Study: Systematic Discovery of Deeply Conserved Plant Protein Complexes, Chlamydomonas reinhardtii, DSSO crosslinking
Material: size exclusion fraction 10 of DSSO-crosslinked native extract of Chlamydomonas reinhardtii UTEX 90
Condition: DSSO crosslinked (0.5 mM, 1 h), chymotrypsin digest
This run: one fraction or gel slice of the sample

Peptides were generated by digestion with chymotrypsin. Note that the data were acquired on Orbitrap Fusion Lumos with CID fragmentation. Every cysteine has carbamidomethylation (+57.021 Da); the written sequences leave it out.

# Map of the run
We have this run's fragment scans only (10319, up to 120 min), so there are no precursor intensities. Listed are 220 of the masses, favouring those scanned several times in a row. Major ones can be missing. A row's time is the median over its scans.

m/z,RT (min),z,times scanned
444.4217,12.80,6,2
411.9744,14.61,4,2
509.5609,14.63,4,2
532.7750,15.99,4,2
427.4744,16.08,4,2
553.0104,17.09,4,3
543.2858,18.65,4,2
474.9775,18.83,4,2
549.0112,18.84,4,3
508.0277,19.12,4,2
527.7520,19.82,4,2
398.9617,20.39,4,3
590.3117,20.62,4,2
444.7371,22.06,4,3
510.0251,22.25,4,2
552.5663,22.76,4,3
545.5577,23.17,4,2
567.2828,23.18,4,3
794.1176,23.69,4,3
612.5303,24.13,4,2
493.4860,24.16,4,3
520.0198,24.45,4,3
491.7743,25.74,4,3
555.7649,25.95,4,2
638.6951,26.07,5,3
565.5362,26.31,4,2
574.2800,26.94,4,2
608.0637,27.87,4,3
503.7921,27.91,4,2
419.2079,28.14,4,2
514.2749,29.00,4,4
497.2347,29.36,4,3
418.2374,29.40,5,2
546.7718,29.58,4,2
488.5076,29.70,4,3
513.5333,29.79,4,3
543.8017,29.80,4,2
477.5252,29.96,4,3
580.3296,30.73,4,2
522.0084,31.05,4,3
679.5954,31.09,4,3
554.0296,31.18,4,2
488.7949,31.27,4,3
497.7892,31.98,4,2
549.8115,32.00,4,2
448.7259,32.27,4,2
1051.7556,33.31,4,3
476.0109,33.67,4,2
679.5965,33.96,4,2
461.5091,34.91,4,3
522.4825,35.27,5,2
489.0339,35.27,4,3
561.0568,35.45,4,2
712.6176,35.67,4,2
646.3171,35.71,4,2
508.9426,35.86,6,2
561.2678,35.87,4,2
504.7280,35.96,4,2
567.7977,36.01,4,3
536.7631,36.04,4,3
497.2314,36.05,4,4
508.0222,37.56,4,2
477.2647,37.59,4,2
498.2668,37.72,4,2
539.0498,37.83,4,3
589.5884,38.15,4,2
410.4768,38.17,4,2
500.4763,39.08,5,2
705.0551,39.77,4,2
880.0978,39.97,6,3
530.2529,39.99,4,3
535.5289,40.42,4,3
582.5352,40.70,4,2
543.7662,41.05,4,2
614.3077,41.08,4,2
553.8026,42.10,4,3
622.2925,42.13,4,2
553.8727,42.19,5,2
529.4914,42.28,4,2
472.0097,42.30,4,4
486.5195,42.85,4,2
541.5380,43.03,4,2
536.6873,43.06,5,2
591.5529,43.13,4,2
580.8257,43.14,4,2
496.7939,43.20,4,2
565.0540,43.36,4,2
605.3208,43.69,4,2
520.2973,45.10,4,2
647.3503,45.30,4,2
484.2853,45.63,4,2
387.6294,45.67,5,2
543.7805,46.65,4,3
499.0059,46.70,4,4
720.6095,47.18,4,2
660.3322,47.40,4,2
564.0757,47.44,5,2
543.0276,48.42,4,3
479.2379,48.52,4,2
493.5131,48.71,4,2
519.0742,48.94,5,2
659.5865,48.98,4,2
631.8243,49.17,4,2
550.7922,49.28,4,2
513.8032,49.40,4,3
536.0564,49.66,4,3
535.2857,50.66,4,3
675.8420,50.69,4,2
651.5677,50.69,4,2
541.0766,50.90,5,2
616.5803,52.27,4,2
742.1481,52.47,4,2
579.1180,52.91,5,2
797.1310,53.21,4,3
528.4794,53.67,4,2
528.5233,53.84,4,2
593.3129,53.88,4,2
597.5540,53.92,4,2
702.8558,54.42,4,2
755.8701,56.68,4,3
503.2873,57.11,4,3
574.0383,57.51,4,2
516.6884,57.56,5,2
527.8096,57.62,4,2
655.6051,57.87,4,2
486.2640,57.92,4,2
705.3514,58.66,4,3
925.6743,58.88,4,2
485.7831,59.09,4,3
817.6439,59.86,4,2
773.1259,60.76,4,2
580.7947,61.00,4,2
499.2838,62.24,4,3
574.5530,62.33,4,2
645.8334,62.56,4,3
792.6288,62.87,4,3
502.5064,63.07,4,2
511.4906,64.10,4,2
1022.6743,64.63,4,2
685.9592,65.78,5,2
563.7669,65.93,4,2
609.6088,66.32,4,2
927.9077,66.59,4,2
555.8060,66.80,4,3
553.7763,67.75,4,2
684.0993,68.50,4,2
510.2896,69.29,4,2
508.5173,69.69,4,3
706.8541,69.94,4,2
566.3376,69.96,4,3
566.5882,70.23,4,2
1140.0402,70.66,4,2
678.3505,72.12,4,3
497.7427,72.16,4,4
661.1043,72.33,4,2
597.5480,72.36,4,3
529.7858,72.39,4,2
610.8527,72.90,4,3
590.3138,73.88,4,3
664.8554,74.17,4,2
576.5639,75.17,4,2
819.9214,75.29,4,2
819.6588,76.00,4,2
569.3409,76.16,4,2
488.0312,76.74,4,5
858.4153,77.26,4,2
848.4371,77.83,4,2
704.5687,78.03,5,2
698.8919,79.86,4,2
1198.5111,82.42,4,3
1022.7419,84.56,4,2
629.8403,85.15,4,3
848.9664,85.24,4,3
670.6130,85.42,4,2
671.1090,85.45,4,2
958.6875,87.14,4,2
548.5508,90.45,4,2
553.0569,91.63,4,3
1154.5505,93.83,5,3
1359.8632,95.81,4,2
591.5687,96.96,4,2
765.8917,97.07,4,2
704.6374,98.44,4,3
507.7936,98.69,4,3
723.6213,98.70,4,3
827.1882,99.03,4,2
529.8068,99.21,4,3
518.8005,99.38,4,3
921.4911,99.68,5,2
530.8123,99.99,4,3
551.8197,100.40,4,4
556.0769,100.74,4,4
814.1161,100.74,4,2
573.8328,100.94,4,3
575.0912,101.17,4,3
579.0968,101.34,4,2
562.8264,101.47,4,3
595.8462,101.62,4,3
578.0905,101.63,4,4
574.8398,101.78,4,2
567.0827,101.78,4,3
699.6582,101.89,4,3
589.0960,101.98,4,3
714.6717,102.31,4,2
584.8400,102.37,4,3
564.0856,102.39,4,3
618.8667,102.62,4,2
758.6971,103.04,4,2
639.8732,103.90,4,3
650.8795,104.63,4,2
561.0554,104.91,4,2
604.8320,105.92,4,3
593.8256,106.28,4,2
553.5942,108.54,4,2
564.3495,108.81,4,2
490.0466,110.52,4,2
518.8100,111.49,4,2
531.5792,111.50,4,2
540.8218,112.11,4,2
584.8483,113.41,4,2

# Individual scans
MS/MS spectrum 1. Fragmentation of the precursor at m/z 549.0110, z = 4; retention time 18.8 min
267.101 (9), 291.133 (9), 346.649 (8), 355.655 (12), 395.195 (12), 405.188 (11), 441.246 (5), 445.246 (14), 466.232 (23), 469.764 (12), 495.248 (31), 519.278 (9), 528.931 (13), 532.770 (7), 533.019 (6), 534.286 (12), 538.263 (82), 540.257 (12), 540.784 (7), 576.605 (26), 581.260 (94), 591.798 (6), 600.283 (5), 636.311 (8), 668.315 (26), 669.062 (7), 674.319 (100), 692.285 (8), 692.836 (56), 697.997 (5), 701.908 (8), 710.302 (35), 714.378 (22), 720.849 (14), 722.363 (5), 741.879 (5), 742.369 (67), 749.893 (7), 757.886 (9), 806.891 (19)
Candidates:
#1 TADAAAACKRPAAEVEDAKTM(ox)	probable
Fragment annotation:
267.101 9 y2
291.133 9 y5^2
346.649 8 y6-18^2
355.655 12 y6^2
395.195 12 y3
405.188 11 y7^2
441.246 5 unassigned
445.246 14 unassigned
466.232 23 y4
469.764 12 unassigned
495.248 31 b15^3
519.278 9 unassigned
528.931 13 unassigned
532.770 7 unassigned
533.019 6 unassigned
534.286 12 unassigned
538.263 82 b16^3
540.257 12 unassigned
540.784 7 unassigned
576.605 26 b17^3
581.260 94 y5
591.798 6 unassigned
600.283 5 b18^3
636.311 8 unassigned
668.315 26 unassigned
669.062 7 unassigned
674.319 100 y19^3
692.285 8 y6-18
692.836 56 b14^2
697.997 5 y20^3
701.908 8 unassigned
710.302 35 y6
714.378 22 unassigned
720.849 14 unassigned
722.363 5 y13-18^2
741.879 5 unassigned
742.369 67 b15^2
749.893 7 unassigned
757.886 9 unassigned
806.891 19 b16^2

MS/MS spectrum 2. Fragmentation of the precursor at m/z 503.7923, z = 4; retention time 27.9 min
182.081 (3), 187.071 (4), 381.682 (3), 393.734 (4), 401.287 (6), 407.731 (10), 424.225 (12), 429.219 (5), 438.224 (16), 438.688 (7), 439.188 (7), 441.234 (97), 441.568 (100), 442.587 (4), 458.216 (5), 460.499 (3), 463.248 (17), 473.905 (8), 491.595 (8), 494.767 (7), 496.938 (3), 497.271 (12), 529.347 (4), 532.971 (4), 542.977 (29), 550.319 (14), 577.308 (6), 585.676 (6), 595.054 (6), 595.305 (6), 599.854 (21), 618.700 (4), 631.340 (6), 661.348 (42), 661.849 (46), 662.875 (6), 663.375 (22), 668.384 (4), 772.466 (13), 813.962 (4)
Candidates:
#1 SAVKPPPHVSARGVAAAVAAR	probable
Fragment annotation:
182.081 3 unassigned
187.071 4 unassigned
381.682 3 unassigned
393.734 4 unassigned
401.287 6 unassigned
407.731 10 b8^2
424.225 12 unassigned
429.219 5 unassigned
438.224 16 unassigned
438.688 7 unassigned
439.188 7 unassigned
441.234 97 unassigned
441.568 100 unassigned
442.587 4 unassigned
458.216 5 unassigned
460.499 3 unassigned
463.248 17 unassigned
473.905 8 unassigned
491.595 8 unassigned
494.767 7 unassigned
496.938 3 unassigned
497.271 12 unassigned
529.347 4 unassigned
532.971 4 b17^3
542.977 29 y17^3
550.319 14 y12^2
577.308 6 unassigned
585.676 6 y18^3
595.054 6 unassigned
595.305 6 unassigned
599.854 21 y13^2
618.700 4 y19^3
631.340 6 unassigned
661.348 42 unassigned
661.849 46 unassigned
662.875 6 unassigned
663.375 22 unassigned
668.384 4 y14^2
772.466 13 unassigned
813.962 4 y17^2

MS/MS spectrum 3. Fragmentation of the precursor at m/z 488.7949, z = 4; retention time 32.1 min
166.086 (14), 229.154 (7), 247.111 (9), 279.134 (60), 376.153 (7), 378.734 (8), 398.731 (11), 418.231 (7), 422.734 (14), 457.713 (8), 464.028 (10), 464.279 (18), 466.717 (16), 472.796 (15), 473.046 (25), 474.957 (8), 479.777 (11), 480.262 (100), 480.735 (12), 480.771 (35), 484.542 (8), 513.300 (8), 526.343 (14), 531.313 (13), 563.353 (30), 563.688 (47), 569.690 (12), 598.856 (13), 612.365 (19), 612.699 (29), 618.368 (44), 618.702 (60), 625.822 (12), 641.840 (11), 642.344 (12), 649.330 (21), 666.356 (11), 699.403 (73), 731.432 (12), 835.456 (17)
Candidates:
#1 VM(ox)EPKVAKVVVPKDAVKV	probable
Fragment annotation:
166.086 14 unassigned
229.154 7 y2-17
247.111 9 b2
279.134 60 unassigned
376.153 7 b3
378.734 8 y7^2
398.731 11 unassigned
418.231 7 unassigned
422.734 14 unassigned
457.713 8 unassigned
464.028 10 y17^4
464.279 18 y17^4 iso1
466.717 16 unassigned
472.796 15 prec-64^4
473.046 25 prec-64^4 iso1
474.957 8 unassigned
479.777 11 unassigned
480.262 100 unassigned
480.735 12 unassigned
480.771 35 unassigned
484.542 8 prec-17^4
513.300 8 y5-18
526.343 14 y15^3
531.313 13 y5
563.353 30 unassigned
563.688 47 unassigned
569.690 12 unassigned
598.856 13 b11^2
612.365 19 b17^3
612.699 29 b17^3 iso1
618.368 44 y17^3
618.702 60 y17^3 iso1
625.822 12 unassigned
641.840 11 unassigned
642.344 12 unassigned
649.330 21 unassigned
666.356 11 unassigned
699.403 73 unassigned
731.432 12 unassigned
835.456 17 unassigned

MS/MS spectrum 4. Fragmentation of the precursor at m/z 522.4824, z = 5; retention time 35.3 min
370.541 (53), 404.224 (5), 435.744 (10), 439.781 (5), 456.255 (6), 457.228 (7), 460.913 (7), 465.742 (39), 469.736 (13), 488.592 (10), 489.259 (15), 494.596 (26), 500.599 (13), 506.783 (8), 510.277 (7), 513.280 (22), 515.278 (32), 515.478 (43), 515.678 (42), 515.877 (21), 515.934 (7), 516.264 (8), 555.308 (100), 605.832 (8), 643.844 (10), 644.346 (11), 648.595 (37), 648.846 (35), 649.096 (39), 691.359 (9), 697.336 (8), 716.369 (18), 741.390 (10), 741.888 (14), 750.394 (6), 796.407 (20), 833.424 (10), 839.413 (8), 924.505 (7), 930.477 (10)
Candidates:
#1 QQPVLKKAFQDDTPAAPPPKREF	uncertain
Fragment annotation:
370.541 53 y10^3
404.224 5 y11^3
435.744 10 y7^2
439.781 5 unassigned
456.255 6 unassigned
457.228 7 unassigned
460.913 7 unassigned
465.742 39 unassigned
469.736 13 unassigned
488.592 10 unassigned
489.259 15 unassigned
494.596 26 unassigned
500.599 13 b13^3
506.783 8 y9^2
510.277 7 unassigned
513.280 22 unassigned
515.278 32 unassigned
515.478 43 unassigned
515.678 42 unassigned
515.877 21 unassigned
515.934 7 unassigned
516.264 8 unassigned
555.308 100 y10^2
605.832 8 y11^2
643.844 10 unassigned
644.346 11 unassigned
648.595 37 unassigned
648.846 35 unassigned
649.096 39 unassigned
691.359 9 b12-17^2
697.336 8 unassigned
716.369 18 unassigned
741.390 10 b13-18^2
741.888 14 b13-17^2
750.394 6 b13^2
796.407 20 unassigned
833.424 10 unassigned
839.413 8 unassigned
924.505 7 unassigned
930.477 10 unassigned

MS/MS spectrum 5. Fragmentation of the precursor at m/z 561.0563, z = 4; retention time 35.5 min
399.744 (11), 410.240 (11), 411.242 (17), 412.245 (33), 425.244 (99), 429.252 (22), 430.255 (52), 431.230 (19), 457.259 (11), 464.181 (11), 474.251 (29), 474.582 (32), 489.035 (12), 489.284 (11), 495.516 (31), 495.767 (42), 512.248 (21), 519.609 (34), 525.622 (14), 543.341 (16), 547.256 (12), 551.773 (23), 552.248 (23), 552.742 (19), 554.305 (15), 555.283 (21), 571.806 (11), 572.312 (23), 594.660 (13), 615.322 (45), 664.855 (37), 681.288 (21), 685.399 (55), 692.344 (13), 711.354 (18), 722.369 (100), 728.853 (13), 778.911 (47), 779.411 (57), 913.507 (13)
Candidates:
#1 RVSAASLLDVSTTTDKKGKTY	probable
Fragment annotation:
399.744 11 b8^2
410.240 11 unassigned
411.242 17 unassigned
412.245 33 unassigned
425.244 99 unassigned
429.252 22 unassigned
430.255 52 unassigned
431.230 19 unassigned
457.259 11 b9^2
464.181 11 unassigned
474.251 29 unassigned
474.582 32 unassigned
489.035 12 unassigned
489.284 11 unassigned
495.516 31 unassigned
495.767 42 unassigned
512.248 21 unassigned
519.609 34 y14^3
525.622 14 unassigned
543.341 16 unassigned
547.256 12 unassigned
551.773 23 unassigned
552.248 23 unassigned
552.742 19 unassigned
554.305 15 b6-18
555.283 21 b6-17
571.806 11 y10^2
572.312 23 b6
594.660 13 unassigned
615.322 45 y11^2
664.855 37 y12^2
681.288 21 unassigned
685.399 55 b7
692.344 13 unassigned
711.354 18 unassigned
722.369 100 y13^2
728.853 13 unassigned
778.911 47 y14^2
779.411 57 y14^2 iso1
913.507 13 b9

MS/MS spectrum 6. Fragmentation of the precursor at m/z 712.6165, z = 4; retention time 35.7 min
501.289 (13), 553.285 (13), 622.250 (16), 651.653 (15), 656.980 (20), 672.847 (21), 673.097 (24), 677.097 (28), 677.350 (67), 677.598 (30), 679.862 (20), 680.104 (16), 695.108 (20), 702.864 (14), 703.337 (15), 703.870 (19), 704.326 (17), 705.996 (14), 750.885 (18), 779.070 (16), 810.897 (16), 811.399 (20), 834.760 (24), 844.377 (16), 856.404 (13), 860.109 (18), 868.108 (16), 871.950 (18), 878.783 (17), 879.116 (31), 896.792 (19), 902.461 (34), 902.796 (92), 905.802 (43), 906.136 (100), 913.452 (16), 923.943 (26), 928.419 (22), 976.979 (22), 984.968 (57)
Candidates:
#1 AAAGGSVGKKYDEIDSAPEEKARGITIN	probable
Fragment annotation:
501.289 13 y9^2
553.285 13 b12^2
622.250 16 unassigned
651.653 15 unassigned
656.980 20 unassigned
672.847 21 unassigned
673.097 24 unassigned
677.097 28 y26^4
677.350 67 y26^4 iso1
677.598 30 y26^4 iso2
679.862 20 unassigned
680.104 16 unassigned
695.108 20 unassigned
702.864 14 unassigned
703.337 15 unassigned
703.870 19 unassigned
704.326 17 unassigned
705.996 14 unassigned
750.885 18 y14^2
779.070 16 unassigned
810.897 16 b17^2
811.399 20 b17^2 iso1
834.760 24 unassigned
844.377 16 unassigned
856.404 13 unassigned
860.109 18 unassigned
868.108 16 b26^3
871.950 18 y16^2
878.783 17 y25^3
879.116 31 y25^3 iso1
896.792 19 unassigned
902.461 34 y26^3
902.796 92 y26^3 iso1
905.802 43 b27^3
906.136 100 b27^3 iso1
913.452 16 unassigned
923.943 26 b19^2
928.419 22 unassigned
976.979 22 unassigned
984.968 57 unassigned

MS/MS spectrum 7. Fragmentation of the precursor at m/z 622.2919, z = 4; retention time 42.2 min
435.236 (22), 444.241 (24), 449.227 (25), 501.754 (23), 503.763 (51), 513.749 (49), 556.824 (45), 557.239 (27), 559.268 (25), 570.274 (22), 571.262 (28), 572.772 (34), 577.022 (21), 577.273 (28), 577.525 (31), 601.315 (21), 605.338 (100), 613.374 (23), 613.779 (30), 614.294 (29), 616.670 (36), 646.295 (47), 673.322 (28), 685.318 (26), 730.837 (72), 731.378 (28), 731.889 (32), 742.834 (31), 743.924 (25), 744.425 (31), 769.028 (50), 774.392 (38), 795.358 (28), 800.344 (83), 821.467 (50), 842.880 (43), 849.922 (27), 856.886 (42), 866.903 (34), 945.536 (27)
Candidates:
#1 RCLTDKIDDIDDEACKKEVY	probable
Fragment annotation:
435.236 22 b7-18^2
444.241 24 b7^2
449.227 25 y7^2
501.754 23 b8^2
503.763 51 unassigned
513.749 49 y8^2
556.824 45 unassigned
557.239 27 unassigned
559.268 25 b9^2
570.274 22 unassigned
571.262 28 y9^2
572.772 34 unassigned
577.022 21 unassigned
577.273 28 unassigned
577.525 31 unassigned
601.315 21 unassigned
605.338 100 unassigned
613.374 23 unassigned
613.779 30 unassigned
614.294 29 y15^3
616.670 36 unassigned
646.295 47 b5
673.322 28 b11^2
685.318 26 y11^2
730.837 72 b12^2
731.378 28 unassigned
731.889 32 unassigned
742.834 31 y12^2
743.924 25 unassigned
744.425 31 unassigned
769.028 50 b19^3
774.392 38 b6
795.358 28 b13^2
800.344 83 y13^2
821.467 50 unassigned
842.880 43 unassigned
849.922 27 unassigned
856.886 42 y14^2
866.903 34 unassigned
945.536 27 unassigned

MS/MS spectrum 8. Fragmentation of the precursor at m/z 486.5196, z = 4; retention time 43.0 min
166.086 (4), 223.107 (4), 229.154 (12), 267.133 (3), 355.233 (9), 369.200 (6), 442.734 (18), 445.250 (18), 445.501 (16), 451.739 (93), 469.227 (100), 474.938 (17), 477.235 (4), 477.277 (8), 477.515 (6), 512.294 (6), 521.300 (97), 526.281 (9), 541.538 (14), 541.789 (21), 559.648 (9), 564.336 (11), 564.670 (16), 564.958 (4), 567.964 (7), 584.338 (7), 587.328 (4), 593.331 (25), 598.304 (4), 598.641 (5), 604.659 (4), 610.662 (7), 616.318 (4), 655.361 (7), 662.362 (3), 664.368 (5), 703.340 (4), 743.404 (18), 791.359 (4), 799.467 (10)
Candidates:
#1 IKNLDKTIDAKALHDTF	secure
Fragment annotation:
166.086 4 y1
223.107 4 unassigned
229.154 12 unassigned
267.133 3 y2
355.233 9 unassigned
369.200 6 unassigned
442.734 18 y8-18^2
445.250 18 unassigned
445.501 16 unassigned
451.739 93 y8^2
469.227 100 unassigned
474.938 17 unassigned
477.235 4 unassigned
477.277 8 unassigned
477.515 6 unassigned
512.294 6 b9-18^2
521.300 97 b9^2
526.281 9 unassigned
541.538 14 unassigned
541.789 21 unassigned
559.648 9 b15^3
564.336 11 unassigned
564.670 16 unassigned
564.958 4 unassigned
567.964 7 y15^3
584.338 7 b5
587.328 4 unassigned
593.331 25 b16^3
598.304 4 unassigned
598.641 5 unassigned
604.659 4 unassigned
610.662 7 y16^3
616.318 4 y11^2
655.361 7 unassigned
662.362 3 unassigned
664.368 5 unassigned
703.340 4 y6
743.404 18 unassigned
791.359 4 unassigned
799.467 10 unassigned

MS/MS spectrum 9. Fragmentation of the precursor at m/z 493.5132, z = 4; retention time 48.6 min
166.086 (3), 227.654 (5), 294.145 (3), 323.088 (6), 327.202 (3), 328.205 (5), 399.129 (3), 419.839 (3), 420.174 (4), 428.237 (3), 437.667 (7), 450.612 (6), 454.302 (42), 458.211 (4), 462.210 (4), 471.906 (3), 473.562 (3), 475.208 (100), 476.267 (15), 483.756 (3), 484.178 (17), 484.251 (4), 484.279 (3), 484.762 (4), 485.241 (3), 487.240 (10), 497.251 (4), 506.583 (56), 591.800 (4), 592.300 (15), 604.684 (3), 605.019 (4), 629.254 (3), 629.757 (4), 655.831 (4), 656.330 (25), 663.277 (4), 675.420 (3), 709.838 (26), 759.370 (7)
Candidates:
#1 AEGKAPRFYPADDVPKPL	uncertain
Fragment annotation:
166.086 3 unassigned
227.654 5 y4^2
294.145 3 unassigned
323.088 6 unassigned
327.202 3 unassigned
328.205 5 unassigned
399.129 3 unassigned
419.839 3 unassigned
420.174 4 unassigned
428.237 3 unassigned
437.667 7 unassigned
450.612 6 unassigned
454.302 42 y4
458.211 4 unassigned
462.210 4 unassigned
471.906 3 unassigned
473.562 3 b13^3
475.208 100 unassigned
476.267 15 unassigned
483.756 3 unassigned
484.178 17 unassigned
484.251 4 unassigned
484.279 3 unassigned
484.762 4 unassigned
485.241 3 unassigned
487.240 10 unassigned
497.251 4 unassigned
506.583 56 b14^3
591.800 4 unassigned
592.300 15 unassigned
604.684 3 unassigned
605.019 4 unassigned
629.254 3 unassigned
629.757 4 unassigned
655.831 4 unassigned
656.330 25 unassigned
663.277 4 unassigned
675.420 3 unassigned
709.838 26 b13^2
759.370 7 b14^2

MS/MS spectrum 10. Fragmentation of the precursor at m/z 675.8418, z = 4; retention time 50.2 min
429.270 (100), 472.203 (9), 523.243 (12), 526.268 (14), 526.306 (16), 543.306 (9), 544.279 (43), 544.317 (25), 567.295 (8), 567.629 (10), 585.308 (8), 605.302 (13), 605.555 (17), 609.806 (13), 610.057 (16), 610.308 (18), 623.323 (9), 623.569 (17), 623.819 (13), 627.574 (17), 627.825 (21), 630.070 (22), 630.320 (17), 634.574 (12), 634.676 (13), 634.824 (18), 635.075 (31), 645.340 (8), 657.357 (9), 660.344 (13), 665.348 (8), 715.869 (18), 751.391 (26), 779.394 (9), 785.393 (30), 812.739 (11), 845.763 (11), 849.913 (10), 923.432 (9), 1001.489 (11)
Candidates:
#1 TDTERLIGDAAKNQVAM(ox)NPRHTVF	uncertain
Fragment annotation:
429.270 100 unassigned
472.203 9 unassigned
523.243 12 unassigned
526.268 14 unassigned
526.306 16 unassigned
543.306 9 unassigned
544.279 43 unassigned
544.317 25 unassigned
567.295 8 y15^3
567.629 10 y15^3 iso1
585.308 8 unassigned
605.302 13 unassigned
605.555 17 unassigned
609.806 13 unassigned
610.057 16 unassigned
610.308 18 unassigned
623.323 9 unassigned
623.569 17 unassigned
623.819 13 unassigned
627.574 17 unassigned
627.825 21 b12-17^2
630.070 22 unassigned
630.320 17 unassigned
634.574 12 unassigned
634.676 13 unassigned
634.824 18 unassigned
635.075 31 unassigned
645.340 8 unassigned
657.357 9 unassigned
660.344 13 unassigned
665.348 8 unassigned
715.869 18 unassigned
751.391 26 unassigned
779.394 9 y13^2
785.393 30 unassigned
812.739 11 b22^3
845.763 11 b23^3
849.913 10 unassigned
923.432 9 unassigned
1001.489 11 b9

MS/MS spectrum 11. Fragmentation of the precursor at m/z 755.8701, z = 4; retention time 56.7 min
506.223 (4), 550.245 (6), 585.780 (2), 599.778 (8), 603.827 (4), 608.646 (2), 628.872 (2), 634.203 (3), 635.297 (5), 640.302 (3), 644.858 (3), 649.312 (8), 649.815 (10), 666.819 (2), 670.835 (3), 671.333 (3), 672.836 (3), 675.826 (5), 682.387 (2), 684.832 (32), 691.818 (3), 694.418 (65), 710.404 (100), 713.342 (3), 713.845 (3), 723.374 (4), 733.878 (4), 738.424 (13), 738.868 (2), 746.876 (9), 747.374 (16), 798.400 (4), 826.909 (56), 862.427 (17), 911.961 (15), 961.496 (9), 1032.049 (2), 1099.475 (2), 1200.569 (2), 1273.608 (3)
Candidates:
#1 AAHCGVTTSDVVVAGEFDQGSSSEKIQKL	uncertain
Fragment annotation:
506.223 4 unassigned
550.245 6 b11^2
585.780 2 unassigned
599.778 8 b12^2
603.827 4 unassigned
608.646 2 unassigned
628.872 2 unassigned
634.203 3 unassigned
635.297 5 unassigned
640.302 3 b13-18^2
644.858 3 unassigned
649.312 8 b13^2
649.815 10 b13^2 iso1
666.819 2 unassigned
670.835 3 unassigned
671.333 3 unassigned
672.836 3 unassigned
675.826 5 b14-18^2
682.387 2 unassigned
684.832 32 b14^2
691.818 3 unassigned
694.418 65 unassigned
710.404 100 unassigned
713.342 3 b15^2
713.845 3 b15^2 iso1
723.374 4 unassigned
733.878 4 y13^2
738.424 13 unassigned
738.868 2 unassigned
746.876 9 unassigned
747.374 16 unassigned
798.400 4 y14^2
826.909 56 y15^2
862.427 17 y16^2
911.961 15 y17^2
961.496 9 y18^2
1032.049 2 unassigned
1099.475 2 b11
1200.569 2 unassigned
1273.608 3 unassigned

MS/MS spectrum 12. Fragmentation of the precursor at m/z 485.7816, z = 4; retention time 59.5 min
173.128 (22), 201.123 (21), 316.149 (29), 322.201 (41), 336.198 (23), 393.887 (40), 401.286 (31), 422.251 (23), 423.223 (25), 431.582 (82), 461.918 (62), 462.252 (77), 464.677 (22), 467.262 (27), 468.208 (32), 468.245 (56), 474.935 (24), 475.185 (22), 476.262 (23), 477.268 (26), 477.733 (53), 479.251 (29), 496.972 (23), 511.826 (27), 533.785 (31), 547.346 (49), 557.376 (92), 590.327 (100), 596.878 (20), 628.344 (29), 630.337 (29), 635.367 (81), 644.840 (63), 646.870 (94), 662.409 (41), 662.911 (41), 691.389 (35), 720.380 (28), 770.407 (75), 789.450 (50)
Candidates:
#1 CKLLGVDNKQVQGVIRL	probable
Fragment annotation:
173.128 22 unassigned
201.123 21 unassigned
316.149 29 unassigned
322.201 41 unassigned
336.198 23 b6^2
393.887 40 unassigned
401.286 31 y3
422.251 23 unassigned
423.223 25 unassigned
431.582 82 unassigned
461.918 62 b12^3
462.252 77 b12^3 iso1
464.677 22 unassigned
467.262 27 unassigned
468.208 32 unassigned
468.245 56 unassigned
474.935 24 unassigned
475.185 22 unassigned
476.262 23 unassigned
477.268 26 unassigned
477.733 53 unassigned
479.251 29 unassigned
496.972 23 unassigned
511.826 27 unassigned
533.785 31 unassigned
547.346 49 unassigned
557.376 92 y5
590.327 100 unassigned
596.878 20 unassigned
628.344 29 b11^2
630.337 29 unassigned
635.367 81 y11^2
644.840 63 unassigned
646.870 94 unassigned
662.409 41 unassigned
662.911 41 unassigned
691.389 35 unassigned
720.380 28 unassigned
770.407 75 unassigned
789.450 50 unassigned

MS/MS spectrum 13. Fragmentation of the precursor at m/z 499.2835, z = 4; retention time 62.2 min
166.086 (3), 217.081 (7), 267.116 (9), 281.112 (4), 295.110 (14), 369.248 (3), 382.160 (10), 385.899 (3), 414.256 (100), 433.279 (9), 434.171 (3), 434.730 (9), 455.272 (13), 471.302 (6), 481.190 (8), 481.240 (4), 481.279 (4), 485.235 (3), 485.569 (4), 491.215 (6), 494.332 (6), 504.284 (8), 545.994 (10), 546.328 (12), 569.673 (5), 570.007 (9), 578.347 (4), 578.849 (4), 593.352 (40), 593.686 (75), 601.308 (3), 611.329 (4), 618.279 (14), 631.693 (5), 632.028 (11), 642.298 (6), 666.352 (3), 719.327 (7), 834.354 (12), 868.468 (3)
Candidates:
#1 TDAAPRAGVPSLKAAIAAKW	probable
Fragment annotation:
166.086 3 unassigned
217.081 7 b2
267.116 9 unassigned
281.112 4 unassigned
295.110 14 unassigned
369.248 3 unassigned
382.160 10 unassigned
385.899 3 y11^3
414.256 100 unassigned
433.279 9 unassigned
434.171 3 unassigned
434.730 9 unassigned
455.272 13 unassigned
471.302 6 unassigned
481.190 8 unassigned
481.240 4 unassigned
481.279 4 unassigned
485.235 3 unassigned
485.569 4 unassigned
491.215 6 unassigned
494.332 6 unassigned
504.284 8 unassigned
545.994 10 y16^3
546.328 12 y16^3 iso1
569.673 5 y17^3
570.007 9 y17^3 iso1
578.347 4 y11^2
578.849 4 y11^2 iso1
593.352 40 y18^3
593.686 75 y18^3 iso1
601.308 3 unassigned
611.329 4 unassigned
618.279 14 unassigned
631.693 5 y19^3
632.028 11 y19^3 iso1
642.298 6 unassigned
666.352 3 unassigned
719.327 7 unassigned
834.354 12 unassigned
868.468 3 unassigned

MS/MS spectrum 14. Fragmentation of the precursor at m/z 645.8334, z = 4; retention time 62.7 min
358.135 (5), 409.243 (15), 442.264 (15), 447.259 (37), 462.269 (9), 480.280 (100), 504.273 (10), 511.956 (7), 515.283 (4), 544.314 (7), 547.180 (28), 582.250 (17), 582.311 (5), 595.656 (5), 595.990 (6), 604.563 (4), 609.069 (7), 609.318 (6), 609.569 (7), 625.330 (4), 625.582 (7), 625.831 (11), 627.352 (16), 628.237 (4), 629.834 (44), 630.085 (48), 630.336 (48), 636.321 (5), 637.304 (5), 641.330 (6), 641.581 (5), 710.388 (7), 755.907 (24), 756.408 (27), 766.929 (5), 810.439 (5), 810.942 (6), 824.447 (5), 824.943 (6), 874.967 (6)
Candidates:
#1 ALRESQM(ox)TDIQKQIREDVTRF	probable
Fragment annotation:
358.135 5 unassigned
409.243 15 unassigned
442.264 15 unassigned
447.259 37 unassigned
462.269 9 unassigned
480.280 100 unassigned
504.273 10 unassigned
511.956 7 unassigned
515.283 4 unassigned
544.314 7 unassigned
547.180 28 unassigned
582.250 17 unassigned
582.311 5 y9^2
595.656 5 unassigned
595.990 6 unassigned
604.563 4 unassigned
609.069 7 unassigned
609.318 6 unassigned
609.569 7 unassigned
625.330 4 unassigned
625.582 7 unassigned
625.831 11 unassigned
627.352 16 unassigned
628.237 4 unassigned
629.834 44 prec-64^4
630.085 48 prec-64^4 iso1
630.336 48 prec-64^4 iso2
636.321 5 unassigned
637.304 5 unassigned
641.330 6 prec-18^4
641.581 5 prec-17^4
710.388 7 y11^2
755.907 24 unassigned
756.408 27 unassigned
766.929 5 y12^2
810.439 5 unassigned
810.942 6 unassigned
824.447 5 y13^2
824.943 6 y13^2 iso1
874.967 6 y14^2

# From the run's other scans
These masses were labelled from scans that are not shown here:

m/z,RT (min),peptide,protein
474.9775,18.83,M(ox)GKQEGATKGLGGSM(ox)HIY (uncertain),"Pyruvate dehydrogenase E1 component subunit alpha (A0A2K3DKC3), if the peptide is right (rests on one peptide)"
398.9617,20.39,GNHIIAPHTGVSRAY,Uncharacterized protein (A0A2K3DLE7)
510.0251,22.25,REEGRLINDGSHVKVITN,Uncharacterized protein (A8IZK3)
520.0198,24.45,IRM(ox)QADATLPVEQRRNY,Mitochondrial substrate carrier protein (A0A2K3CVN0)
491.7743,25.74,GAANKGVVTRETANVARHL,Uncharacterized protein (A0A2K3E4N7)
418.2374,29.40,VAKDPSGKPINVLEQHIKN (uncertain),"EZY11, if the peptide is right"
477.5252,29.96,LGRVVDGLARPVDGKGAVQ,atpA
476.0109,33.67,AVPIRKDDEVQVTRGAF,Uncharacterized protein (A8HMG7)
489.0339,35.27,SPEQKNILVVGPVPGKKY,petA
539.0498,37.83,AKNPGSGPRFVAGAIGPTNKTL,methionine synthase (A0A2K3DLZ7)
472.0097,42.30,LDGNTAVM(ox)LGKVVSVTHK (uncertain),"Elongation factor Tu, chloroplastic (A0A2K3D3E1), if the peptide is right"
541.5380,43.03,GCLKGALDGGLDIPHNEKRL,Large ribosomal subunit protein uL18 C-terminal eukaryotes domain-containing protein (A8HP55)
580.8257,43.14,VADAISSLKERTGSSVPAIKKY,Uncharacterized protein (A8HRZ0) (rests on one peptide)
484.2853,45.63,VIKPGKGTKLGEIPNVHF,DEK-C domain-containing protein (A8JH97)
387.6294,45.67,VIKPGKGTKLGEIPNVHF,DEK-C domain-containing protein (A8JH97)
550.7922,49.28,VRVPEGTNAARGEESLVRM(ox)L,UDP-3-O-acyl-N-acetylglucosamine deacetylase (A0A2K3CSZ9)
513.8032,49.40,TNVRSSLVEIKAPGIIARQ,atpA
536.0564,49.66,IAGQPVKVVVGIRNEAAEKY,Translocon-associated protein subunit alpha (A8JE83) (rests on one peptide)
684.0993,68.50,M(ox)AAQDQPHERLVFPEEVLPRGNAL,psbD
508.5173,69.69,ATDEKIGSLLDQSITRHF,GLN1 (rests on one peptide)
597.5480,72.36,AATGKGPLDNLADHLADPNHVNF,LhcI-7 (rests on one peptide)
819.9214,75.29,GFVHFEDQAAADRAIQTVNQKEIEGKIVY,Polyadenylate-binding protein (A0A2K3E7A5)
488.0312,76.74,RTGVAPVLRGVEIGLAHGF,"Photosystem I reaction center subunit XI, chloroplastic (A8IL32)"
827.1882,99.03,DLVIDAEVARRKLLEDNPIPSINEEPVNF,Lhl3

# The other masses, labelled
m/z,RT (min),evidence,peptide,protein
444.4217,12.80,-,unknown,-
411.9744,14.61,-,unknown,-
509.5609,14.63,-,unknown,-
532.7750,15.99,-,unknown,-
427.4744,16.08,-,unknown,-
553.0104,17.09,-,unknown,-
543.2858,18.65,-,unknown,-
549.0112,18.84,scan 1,TADAAAACKRPAAEVEDAKTM(ox),h43
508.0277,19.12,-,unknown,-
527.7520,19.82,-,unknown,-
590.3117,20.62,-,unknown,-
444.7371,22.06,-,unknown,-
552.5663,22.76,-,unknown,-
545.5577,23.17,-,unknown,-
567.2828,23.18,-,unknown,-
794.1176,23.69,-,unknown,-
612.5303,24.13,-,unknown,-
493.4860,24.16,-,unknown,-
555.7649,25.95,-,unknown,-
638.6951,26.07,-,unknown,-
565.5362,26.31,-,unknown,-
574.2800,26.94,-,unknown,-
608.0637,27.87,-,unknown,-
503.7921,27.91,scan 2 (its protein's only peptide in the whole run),SAVKPPPHVSARGVAAAVAAR,Uncharacterized protein (A8J538) (rests on one peptide)
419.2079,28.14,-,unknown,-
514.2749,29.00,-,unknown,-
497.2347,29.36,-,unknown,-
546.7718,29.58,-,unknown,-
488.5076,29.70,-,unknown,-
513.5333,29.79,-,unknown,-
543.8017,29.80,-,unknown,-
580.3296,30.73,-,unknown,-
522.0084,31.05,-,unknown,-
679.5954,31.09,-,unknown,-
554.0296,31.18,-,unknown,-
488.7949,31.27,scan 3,VM(ox)EPKVAKVVVPKDAVKV,"30S ribosomal protein S16, chloroplastic (A8JDN8)"
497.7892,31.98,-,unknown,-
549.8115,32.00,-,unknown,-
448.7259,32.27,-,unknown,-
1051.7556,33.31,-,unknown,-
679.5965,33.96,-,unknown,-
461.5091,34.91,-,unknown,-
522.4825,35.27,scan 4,QQPVLKKAFQDDTPAAPPPKREF (uncertain),"PETO, if the peptide is right"
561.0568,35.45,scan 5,RVSAASLLDVSTTTDKKGKTY,PSBP
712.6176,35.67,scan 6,AAAGGSVGKKYDEIDSAPEEKARGITIN,tufA
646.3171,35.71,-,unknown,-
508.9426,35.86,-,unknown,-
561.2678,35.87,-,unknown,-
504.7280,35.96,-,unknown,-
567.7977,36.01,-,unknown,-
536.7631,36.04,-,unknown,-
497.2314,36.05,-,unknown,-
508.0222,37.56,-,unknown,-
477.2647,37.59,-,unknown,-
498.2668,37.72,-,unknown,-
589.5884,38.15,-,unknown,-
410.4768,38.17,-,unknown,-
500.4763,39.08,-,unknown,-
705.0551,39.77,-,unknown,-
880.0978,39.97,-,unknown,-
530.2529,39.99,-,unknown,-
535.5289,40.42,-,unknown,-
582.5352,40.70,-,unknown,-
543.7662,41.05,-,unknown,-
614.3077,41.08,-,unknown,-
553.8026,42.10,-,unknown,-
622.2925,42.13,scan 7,RCLTDKIDDIDDEACKKEVY,Golgi apparatus protein 1 (A0A2K3D2H8)
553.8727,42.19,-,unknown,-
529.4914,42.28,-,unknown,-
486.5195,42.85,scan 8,IKNLDKTIDAKALHDTF,Polyadenylate-binding protein (A0A2K3E7A5)
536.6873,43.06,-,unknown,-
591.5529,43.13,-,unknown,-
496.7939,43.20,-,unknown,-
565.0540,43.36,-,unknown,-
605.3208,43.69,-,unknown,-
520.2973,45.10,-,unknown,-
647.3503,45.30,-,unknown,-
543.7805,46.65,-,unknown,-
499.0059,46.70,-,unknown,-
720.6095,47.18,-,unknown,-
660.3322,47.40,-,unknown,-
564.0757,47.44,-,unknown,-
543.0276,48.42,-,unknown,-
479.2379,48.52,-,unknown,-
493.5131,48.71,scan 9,AEGKAPRFYPADDVPKPL (uncertain),"Uncharacterized protein (A8HP90), if the peptide is right"
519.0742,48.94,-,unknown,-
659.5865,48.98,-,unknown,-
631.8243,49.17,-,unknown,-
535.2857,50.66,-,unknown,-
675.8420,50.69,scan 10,TDTERLIGDAAKNQVAM(ox)NPRHTVF (uncertain),"Uncharacterized protein (A8JEU4), if the peptide is right"
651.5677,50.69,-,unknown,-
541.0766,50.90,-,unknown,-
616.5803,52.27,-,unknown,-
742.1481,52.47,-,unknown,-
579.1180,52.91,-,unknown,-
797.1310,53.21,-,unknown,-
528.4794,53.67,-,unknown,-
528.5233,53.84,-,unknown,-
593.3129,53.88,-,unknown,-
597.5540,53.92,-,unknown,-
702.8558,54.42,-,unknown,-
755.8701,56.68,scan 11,AAHCGVTTSDVVVAGEFDQGSSSEKIQKL (uncertain),"Chymotrypsinogen A (P00766) of Bos taurus, a contaminant, if the peptide is right"
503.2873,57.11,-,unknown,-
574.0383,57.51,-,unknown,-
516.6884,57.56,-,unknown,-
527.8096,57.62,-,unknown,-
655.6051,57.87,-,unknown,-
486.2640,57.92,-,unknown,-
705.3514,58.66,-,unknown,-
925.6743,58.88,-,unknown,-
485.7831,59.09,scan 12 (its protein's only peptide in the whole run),CKLLGVDNKQVQGVIRL,Uncharacterized protein (A8I547) (rests on one peptide)
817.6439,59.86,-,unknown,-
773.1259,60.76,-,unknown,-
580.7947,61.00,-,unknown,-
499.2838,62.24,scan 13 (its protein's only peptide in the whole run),TDAAPRAGVPSLKAAIAAKW,MSD3 (rests on one peptide)
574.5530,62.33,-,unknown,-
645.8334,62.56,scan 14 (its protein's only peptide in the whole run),ALRESQM(ox)TDIQKQIREDVTRF,Thylakoid membrane protein (A8JF87) (rests on one peptide)
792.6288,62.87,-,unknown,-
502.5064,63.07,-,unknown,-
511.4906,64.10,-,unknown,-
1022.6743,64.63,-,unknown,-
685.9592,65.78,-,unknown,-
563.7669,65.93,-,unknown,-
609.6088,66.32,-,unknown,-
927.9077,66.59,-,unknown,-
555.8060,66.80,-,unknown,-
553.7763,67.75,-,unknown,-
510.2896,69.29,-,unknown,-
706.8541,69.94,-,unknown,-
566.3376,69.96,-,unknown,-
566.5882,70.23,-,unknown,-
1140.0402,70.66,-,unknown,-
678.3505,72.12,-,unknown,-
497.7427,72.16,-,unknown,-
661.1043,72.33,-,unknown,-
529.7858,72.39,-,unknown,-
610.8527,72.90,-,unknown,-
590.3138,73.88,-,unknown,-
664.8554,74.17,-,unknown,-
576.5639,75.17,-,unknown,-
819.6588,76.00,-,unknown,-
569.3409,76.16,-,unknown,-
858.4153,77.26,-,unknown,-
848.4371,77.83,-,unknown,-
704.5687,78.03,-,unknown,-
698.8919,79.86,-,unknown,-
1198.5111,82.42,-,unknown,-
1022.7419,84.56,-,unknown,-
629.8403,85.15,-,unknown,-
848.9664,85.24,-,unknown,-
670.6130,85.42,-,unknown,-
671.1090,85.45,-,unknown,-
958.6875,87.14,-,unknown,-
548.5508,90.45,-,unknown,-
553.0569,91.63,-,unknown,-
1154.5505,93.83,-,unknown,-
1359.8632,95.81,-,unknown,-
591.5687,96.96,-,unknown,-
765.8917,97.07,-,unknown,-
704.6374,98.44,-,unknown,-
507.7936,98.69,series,"probably an ethoxylated polymer, one of a series with steps of C2H4O",-
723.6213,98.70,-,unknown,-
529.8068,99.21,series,"probably an ethoxylated polymer, one of a series with steps of C2H4O",-
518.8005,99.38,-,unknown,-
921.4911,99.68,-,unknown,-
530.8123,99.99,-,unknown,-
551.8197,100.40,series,"probably an ethoxylated polymer, one of a series with steps of C2H4O",-
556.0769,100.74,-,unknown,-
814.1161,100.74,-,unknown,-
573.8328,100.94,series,"probably an ethoxylated polymer, one of a series with steps of C2H4O",-
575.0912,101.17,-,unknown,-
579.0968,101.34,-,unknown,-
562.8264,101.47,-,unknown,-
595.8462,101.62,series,"probably an ethoxylated polymer, one of a series with steps of C2H4O",-
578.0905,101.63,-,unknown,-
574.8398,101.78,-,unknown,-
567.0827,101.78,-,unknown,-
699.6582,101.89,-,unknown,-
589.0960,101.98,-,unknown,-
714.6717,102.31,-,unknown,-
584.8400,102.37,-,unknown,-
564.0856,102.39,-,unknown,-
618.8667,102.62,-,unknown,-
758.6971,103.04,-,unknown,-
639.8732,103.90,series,"probably an ethoxylated polymer, one of a series with steps of C2H4O",-
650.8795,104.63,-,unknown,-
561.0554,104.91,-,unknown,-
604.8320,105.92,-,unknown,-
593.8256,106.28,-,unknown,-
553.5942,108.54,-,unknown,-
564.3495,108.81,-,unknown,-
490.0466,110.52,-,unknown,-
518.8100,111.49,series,"probably an ethoxylated polymer, one of a series with steps of C2H4O",-
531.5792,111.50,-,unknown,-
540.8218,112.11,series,"probably an ethoxylated polymer, one of a series with steps of C2H4O",-
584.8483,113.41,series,"probably an ethoxylated polymer, one of a series with steps of C2H4O",-

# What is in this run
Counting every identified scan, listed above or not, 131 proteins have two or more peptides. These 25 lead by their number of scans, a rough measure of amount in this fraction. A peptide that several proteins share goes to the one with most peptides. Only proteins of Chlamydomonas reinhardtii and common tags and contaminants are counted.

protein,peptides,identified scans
"Fe-assimilating protein 1 (h43, Q9LD42)",9,21
"Elongation factor Tu, chloroplastic (CHLRE_12g498600v5, A0A2K3D3E1)",10,17
"ATP synthase subunit alpha (atpA, Q96550)",7,12
"Uncharacterized protein (CHLRE_06g278125v5, A0A2K3DNX1)",8,10
"Uncharacterized protein (CHLRE_07g352000v5, A0A2K3DLE7)",5,9
"40S ribosomal protein S7 (CHLRE_12g498900v5, A8JGI9)",4,9
"Chymotrypsinogen A (P00766, Bos taurus), a common contaminant",2,9
"Calcium sensing receptor (CaS, Q75T33)",5,8
"Uncharacterized protein (CHLRE_01g011000v5, A8HP90)",6,7
"Uncharacterized protein (CHLRE_09g388200v5, A8IZK3)",5,7
"Large ribosomal subunit protein uL15/eL18 domain-containing protein (CHLRE_02g115200v5, A8I2T0)",5,7
"Uncharacterized protein (CHLRE_01g040000v5, A8HMG7)",4,7
"Glutamate-1-semialdehyde 2,1-aminomutase, chloroplastic (GSA, Q39566)",3,7
"Uncharacterized protein (CHLRE_13g568900v5, A8HS59)",3,7
"Uncharacterized protein (CHLRE_12g546600v5, A8IYA1)",6,6
"Ribosomal protein (CHLRE_02g088900v5, A8I8Z4)",5,6
"valine--tRNA ligase (CHLRE_12g537100v5, A0A2K3D577)",4,6
"Uncharacterized protein (CHLRE_01g001100v5, A0A2K3E4N7)",4,6
"Uncharacterized protein (CHLRE_06g272850v5, A8HVP7)",4,6
"Geranylgeranyl diphosphate reductase, chloroplastic (CHLRE_01g050950v5, A8HNE8)",3,6
"Photosystem I reaction center subunit XI, chloroplastic (CHLRE_12g486300v5, A8IL32)",2,6
"Photosystem I P700 chlorophyll a apoprotein A1 (psaA, P12154)",5,5
"ATP synthase subunit alpha, chloroplastic (atpA, P26526)",4,5
"Elongation factor Tu, chloroplastic (tufA, P17746)",4,5
"Ribulose bisphosphate carboxylase large chain (rbcL, P00877)",4,5